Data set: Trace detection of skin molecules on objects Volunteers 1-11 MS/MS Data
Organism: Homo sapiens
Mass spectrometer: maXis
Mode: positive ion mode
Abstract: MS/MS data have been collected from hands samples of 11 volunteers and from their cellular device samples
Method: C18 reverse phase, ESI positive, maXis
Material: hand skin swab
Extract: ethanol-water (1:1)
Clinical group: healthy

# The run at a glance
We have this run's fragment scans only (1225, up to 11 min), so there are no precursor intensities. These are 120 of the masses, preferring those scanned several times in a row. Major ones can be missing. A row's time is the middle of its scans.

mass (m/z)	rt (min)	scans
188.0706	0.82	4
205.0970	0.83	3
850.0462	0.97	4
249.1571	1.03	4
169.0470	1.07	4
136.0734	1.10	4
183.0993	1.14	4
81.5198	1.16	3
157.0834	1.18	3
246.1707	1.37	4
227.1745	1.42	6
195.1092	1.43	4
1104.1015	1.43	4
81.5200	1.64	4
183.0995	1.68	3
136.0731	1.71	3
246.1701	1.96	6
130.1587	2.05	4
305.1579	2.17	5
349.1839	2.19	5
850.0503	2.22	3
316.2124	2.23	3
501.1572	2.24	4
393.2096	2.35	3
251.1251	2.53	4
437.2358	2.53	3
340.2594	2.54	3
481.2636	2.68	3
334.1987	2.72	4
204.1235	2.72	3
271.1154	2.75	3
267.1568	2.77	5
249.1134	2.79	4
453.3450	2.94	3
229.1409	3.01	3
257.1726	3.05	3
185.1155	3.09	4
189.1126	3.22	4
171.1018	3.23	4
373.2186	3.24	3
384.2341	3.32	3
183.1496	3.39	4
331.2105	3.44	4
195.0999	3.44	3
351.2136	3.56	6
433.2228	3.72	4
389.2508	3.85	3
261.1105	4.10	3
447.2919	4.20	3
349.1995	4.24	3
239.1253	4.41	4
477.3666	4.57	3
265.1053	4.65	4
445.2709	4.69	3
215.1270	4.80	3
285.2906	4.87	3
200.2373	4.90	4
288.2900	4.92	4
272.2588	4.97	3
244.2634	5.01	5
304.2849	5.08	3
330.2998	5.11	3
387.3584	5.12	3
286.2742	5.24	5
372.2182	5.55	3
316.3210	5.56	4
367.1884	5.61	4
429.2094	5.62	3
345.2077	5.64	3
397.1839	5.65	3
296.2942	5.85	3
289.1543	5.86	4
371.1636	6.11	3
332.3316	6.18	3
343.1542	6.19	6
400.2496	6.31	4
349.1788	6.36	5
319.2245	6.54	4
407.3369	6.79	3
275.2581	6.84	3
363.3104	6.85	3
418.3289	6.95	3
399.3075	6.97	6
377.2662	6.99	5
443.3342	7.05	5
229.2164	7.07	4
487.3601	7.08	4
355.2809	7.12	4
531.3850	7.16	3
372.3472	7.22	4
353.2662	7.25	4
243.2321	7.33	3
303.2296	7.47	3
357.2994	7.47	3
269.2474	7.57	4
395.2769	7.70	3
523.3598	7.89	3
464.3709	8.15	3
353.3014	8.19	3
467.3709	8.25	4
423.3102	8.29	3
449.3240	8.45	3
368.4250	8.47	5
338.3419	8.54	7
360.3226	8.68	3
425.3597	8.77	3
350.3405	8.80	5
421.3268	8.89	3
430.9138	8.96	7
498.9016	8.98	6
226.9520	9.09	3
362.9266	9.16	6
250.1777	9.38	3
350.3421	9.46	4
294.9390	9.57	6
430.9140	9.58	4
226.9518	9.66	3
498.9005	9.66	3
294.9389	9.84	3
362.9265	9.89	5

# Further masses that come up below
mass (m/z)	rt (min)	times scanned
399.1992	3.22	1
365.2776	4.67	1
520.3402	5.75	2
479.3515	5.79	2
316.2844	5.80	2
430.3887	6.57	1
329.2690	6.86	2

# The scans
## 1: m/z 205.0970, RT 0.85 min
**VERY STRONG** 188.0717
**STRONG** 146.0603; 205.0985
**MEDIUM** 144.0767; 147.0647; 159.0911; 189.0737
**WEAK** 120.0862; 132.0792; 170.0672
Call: Likely Tryptophan, NC(Cc1c[nH]c2ccccc12)C(=O)O (C11H12N2O2, [M+H]+). Class: Indoles and derivatives.
Assigned peaks: 146.0603: C9H8NO+ (loss of C2H5NO) | 159.0911: C10H11N2+ tryptophan immonium | 188.0717: C11H10NO2+ (loss of NH3) | 205.0985: C11H13N2O2+ (precursor)
Possible structures for C11H12N2O2 [M+H]+ (probability): Tryptophan, NC(Cc1c[nH]c2ccccc12)C(=O)O (87%) | other (13%)

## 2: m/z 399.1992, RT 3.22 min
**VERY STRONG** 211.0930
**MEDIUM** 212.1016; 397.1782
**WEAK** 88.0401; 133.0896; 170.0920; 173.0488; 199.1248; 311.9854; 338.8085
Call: Tentatively Azelaic acid, O=C(O)CCCCCCCC(=O)O (C9H16O4, [2M+Na]+). This ion alone may not settle the call.
Assigned peaks: 211.0930: C9H16NaO4+

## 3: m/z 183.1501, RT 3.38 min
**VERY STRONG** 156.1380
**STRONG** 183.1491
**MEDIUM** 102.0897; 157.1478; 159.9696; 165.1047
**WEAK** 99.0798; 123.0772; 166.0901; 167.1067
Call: Likely formula C10H18N2O ([M+H]+, ion C10H19N2O+). A better scan would help confirm this.
Assigned peaks: 99.0798: C6H11O+ (loss of C4H8N2) | 156.1380: C9H18NO+ (loss of HCN) | 183.1491: C10H19N2O+ (precursor)

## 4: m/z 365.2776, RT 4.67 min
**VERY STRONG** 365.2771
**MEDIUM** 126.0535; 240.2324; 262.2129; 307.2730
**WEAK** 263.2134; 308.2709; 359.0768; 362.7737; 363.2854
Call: [M+Na]+ of C19H38N2O3; probably Lauramidopropyl betaine, CCCCCCCCCCCC(=O)NCCC[N+](C)(C)CC(=O)[O-] or a near isomer. A better scan would help confirm this.
Assigned peaks: 126.0535: C4H9NNaO2+ | 240.2324: C15H30NO+ | 262.2129: C15H29NNaO+ | 365.2771: C19H38N2NaO3+ (precursor)

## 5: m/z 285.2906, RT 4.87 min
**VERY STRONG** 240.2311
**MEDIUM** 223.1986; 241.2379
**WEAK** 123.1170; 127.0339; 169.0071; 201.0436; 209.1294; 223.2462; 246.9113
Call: Likely formula C17H36N2O ([M+H]+, ion C17H37N2O+). A better scan would help confirm this.
Assigned peaks: 123.1170: C9H15+ | 240.2311: C15H30NO+ (loss of C2H7N)
Possible structures for C17H36N2O [M+H]+ (probability): N-[3-(Dimethylamino)propyl]dodecanamide, CCCCCCCCCCCC(=O)NCCCN(C)C (14%) | N-[2-(dimethylamino)ethyl]tridecanamide, CCCCCCCCCCCCC(=O)NCCN(C)C (5%) | N-[3-(ethylamino)propyl]dodecanamide, CCCCCCCCCCCC(=O)NCCCNCC (3%) | other (78%)

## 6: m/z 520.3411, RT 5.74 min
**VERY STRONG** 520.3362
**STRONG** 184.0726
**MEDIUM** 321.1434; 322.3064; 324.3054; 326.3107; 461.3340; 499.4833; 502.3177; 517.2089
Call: [M+H]+ of LPC 18:2, C26H50NO7P (rule-based lipid annotation). The chain is known only by its carbons and double bonds.
Assigned peaks: 184.0726: C5H15NO4P+ | 520.3362: C26H51NO7P+ (precursor)

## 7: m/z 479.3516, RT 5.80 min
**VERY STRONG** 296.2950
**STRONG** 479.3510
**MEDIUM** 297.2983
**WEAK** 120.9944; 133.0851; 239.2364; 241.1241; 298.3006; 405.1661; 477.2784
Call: Tentatively CCCCCCCCCCCCCCCC(=O)NCCC[N+](C)(C)CC(O)CS(=O)(=O)[O-] or a related isomer (C24H50N2O5S, [M+H]+).
Assigned peaks: 296.2950: C19H38NO+ | 479.3510: C24H51N2O5S+ (precursor)

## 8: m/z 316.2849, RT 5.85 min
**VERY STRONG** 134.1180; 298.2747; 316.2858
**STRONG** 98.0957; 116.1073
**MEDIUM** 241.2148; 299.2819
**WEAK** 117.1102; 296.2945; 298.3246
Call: [M+H]+ of C18H37NO3; probably N,N-bis(2-hydroxypropyl)dodecanamide, CCCCCCCCCCCC(=O)N(CC(C)O)CC(C)O or a near isomer. Class: Fatty Acyls.
Assigned peaks: 98.0957: C6H12N+ | 116.1073: C6H14NO+ | 134.1180: C6H16NO2+ | 241.2148: C15H29O2+ (loss of C3H9NO) | 298.2747: C18H36NO2+ (loss of H2O) | 316.2858: C18H38NO3+ (precursor)

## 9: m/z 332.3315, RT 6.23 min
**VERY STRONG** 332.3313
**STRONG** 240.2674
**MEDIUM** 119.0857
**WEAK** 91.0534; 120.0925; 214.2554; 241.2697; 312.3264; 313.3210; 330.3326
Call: [M]+ of C23H42N; probably Benzyl-dimethyl-tetradecylammonium, CCCCCCCCCCCCCC[N+](C)(C)Cc1ccccc1 or a near isomer. Class: Benzene and substituted derivatives. A better scan would help confirm this.
Assigned peaks: 91.0534: C7H7+ | 119.0857: C9H11+ | 120.0925: C9H12+• | 240.2674: C16H34N+ (loss of C7H8) | 332.3313: C23H42N+ (precursor)
Possible structures (probability): Benzyl-dimethyl-tetradecylammonium, CCCCCCCCCCCCCC[N+](C)(C)Cc1ccccc1 as [M]+ (46%) | N-benzyl-14-methylpentadecan-1-amine, CC(C)CCCCCCCCCCCCCNCc1ccccc1 as [M+H]+ (5%) | N-benzylhexadecan-1-amine, CCCCCCCCCCCCCCCCNCc1ccccc1 as [M+H]+ (5%) | other (44%)

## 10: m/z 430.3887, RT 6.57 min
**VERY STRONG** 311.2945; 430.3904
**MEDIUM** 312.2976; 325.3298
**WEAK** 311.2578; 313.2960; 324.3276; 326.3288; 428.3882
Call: Tentatively bis(2-hydroxyethyl)-methyl-(2-octadecanoyloxyethyl)azanium, CCCCCCCCCCCCCCCCCC(=O)OCC[N+](C)(CCO)CCO or a related isomer (C25H52NO4, [M]+).
Assigned peaks: 311.2945: C20H39O2+ | 324.3276: C21H42NO+ | 430.3904: C25H52NO4+ (precursor)

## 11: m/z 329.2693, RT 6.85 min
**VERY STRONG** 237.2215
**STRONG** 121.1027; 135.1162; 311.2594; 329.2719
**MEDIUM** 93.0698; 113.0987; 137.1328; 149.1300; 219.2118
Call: Tentatively the lipid MG 16:1 (C19H36O4, [M+H]+).
Assigned peaks: 93.0698: C7H9+ | 135.1162: C10H15+ | 137.1328: C10H17+ | 219.2118: C16H27+ | 237.2215: C16H29O+ (loss of C3H8O3) | 311.2594: C19H35O3+ (loss of H2O) | 329.2719: C19H37O4+ (precursor)

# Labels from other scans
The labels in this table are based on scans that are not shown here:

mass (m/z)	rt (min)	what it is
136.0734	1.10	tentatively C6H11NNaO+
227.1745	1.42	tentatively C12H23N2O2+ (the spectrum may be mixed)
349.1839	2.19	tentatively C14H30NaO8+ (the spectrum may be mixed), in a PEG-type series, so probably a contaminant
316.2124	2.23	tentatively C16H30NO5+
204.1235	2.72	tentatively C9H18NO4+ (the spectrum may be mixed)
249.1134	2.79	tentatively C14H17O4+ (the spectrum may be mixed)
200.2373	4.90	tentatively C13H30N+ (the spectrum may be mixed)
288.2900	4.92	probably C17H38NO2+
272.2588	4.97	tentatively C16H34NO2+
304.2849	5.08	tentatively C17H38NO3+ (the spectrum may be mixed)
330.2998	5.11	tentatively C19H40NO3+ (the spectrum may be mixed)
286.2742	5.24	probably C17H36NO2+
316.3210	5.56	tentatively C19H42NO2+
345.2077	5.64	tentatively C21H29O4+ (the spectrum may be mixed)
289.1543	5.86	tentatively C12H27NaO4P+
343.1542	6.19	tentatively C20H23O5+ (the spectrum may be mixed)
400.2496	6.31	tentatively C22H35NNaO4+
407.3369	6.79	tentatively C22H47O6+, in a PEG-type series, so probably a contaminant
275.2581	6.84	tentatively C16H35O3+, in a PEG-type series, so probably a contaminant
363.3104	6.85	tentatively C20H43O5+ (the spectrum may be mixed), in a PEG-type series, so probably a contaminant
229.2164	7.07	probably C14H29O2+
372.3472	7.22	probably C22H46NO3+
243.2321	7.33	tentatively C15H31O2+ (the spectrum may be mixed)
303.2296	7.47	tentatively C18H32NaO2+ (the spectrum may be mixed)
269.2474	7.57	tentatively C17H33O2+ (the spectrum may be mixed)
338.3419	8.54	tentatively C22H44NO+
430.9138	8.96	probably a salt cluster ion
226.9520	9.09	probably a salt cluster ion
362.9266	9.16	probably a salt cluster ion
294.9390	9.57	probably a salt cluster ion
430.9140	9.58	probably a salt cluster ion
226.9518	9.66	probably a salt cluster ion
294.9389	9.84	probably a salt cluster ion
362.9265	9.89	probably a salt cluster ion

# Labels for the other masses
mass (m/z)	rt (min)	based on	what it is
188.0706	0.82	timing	probably [M+H-NH3]+ of the molecule that gives 205.0970 (likely Tryptophan)
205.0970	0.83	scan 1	likely Tryptophan, C11H12N2O2 [M+H]+
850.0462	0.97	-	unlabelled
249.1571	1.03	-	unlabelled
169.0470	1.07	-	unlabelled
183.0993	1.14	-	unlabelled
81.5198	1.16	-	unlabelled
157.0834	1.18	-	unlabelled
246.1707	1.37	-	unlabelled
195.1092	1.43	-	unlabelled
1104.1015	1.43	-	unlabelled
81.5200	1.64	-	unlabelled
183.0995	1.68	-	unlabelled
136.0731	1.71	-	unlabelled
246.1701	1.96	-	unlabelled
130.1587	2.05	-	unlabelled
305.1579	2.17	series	likely an ethoxylated polymer, one of a series with steps of C2H4O
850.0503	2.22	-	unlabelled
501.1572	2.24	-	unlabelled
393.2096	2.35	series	likely an ethoxylated polymer, one of a series with steps of C2H4O
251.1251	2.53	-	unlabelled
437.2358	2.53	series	likely an ethoxylated polymer, one of a series with steps of C2H4O
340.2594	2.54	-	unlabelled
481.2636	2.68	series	likely an ethoxylated polymer, one of a series with steps of C2H4O
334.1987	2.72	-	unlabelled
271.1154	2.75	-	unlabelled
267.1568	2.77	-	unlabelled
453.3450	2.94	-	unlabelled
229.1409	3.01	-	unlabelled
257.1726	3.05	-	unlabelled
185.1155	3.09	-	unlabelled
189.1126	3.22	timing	probably [M+H]+ of the molecule that gives 399.1992 (tentatively Azelaic acid)
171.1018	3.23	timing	probably [M+H-H2O]+ of the molecule that gives 399.1992 (tentatively Azelaic acid)
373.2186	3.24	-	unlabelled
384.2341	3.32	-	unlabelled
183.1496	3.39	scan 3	probably C10H18N2O [M+H]+
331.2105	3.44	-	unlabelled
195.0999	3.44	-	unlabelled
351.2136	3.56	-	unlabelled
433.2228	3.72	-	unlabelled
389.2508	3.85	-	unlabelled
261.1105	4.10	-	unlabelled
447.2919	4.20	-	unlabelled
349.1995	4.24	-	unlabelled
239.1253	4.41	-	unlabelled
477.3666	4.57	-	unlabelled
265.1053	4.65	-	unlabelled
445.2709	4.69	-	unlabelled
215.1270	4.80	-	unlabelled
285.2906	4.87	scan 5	probably C17H36N2O [M+H]+
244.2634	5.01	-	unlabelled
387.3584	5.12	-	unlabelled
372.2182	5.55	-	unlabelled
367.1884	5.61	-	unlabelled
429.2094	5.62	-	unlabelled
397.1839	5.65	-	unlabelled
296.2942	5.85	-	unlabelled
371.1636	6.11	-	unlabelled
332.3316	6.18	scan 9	likely Benzyl-dimethyl-tetradecylammonium or an isomer, C23H42N [M]+, usually a lab contaminant
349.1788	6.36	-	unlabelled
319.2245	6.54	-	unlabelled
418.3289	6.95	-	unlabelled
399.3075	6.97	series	likely an ethoxylated polymer, one of a series with steps of C2H4O
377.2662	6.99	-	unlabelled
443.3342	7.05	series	likely an ethoxylated polymer, one of a series with steps of C2H4O
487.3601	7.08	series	likely an ethoxylated polymer, one of a series with steps of C2H4O
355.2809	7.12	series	likely an ethoxylated polymer, one of a series with steps of C2H4O
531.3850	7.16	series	likely an ethoxylated polymer, one of a series with steps of C2H4O
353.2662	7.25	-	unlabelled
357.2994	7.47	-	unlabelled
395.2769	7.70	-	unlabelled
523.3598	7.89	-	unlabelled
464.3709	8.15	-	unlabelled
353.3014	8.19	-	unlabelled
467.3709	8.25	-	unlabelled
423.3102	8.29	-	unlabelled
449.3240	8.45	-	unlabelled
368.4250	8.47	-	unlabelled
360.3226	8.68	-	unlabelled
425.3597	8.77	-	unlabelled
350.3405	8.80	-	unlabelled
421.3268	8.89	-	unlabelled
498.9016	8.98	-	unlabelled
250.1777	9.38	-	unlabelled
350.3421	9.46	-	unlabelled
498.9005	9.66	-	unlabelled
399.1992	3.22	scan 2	tentatively Azelaic acid, C9H16O4 [2M+Na]+
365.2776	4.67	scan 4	likely Lauramidopropyl betaine or an isomer, C19H38N2O3 [M+Na]+, usually a lab contaminant
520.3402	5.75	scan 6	LPC 18:2, C26H50NO7P [M+H]+
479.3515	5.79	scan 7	tentatively CCCCCCCCCCCCCCCC(=O)NCCC[N+](C)(C)CC(O)CS(=O)(=O)[O-] or an isomer, C24H50N2O5S [M+H]+, usually a lab contaminant
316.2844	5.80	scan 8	likely N,N-bis(2-hydroxypropyl)dodecanamide or an isomer, C18H37NO3 [M+H]+, usually a lab contaminant
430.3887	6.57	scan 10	tentatively bis(2-hydroxyethyl)-methyl-(2-octadecanoyloxyethyl)azanium or an isomer, C25H52NO4 [M]+, usually a lab contaminant
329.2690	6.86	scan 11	tentatively MG 16:1, C19H36O4 [M+H]+

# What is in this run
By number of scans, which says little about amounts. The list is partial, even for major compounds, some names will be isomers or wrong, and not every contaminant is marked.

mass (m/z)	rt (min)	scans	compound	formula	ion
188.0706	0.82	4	likely Tryptophan	C11H12N2O2	probably [M+H-NH3]+
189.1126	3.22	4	tentatively Azelaic acid	C9H16O4	probably [M+H]+
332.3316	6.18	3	likely Benzyl-dimethyl-tetradecylammonium or an isomer, usually a lab contaminant	C23H42N	[M]+
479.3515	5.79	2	tentatively CCCCCCCCCCCCCCCC(=O)NCCC[N+](C)(C)CC(O)CS(=O)(=O)[O-] or an isomer, usually a lab contaminant	C24H50N2O5S	[M+H]+
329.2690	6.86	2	tentatively MG 16:1	C19H36O4	[M+H]+
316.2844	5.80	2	likely N,N-bis(2-hydroxypropyl)dodecanamide or an isomer, usually a lab contaminant	C18H37NO3	[M+H]+
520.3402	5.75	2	LPC 18:2	C26H50NO7P	[M+H]+
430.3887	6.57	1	tentatively bis(2-hydroxyethyl)-methyl-(2-octadecanoyloxyethyl)azanium or an isomer, usually a lab contaminant	C25H52NO4	[M]+
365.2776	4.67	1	likely Lauramidopropyl betaine or an isomer, usually a lab contaminant	C19H38N2O3	[M+Na]+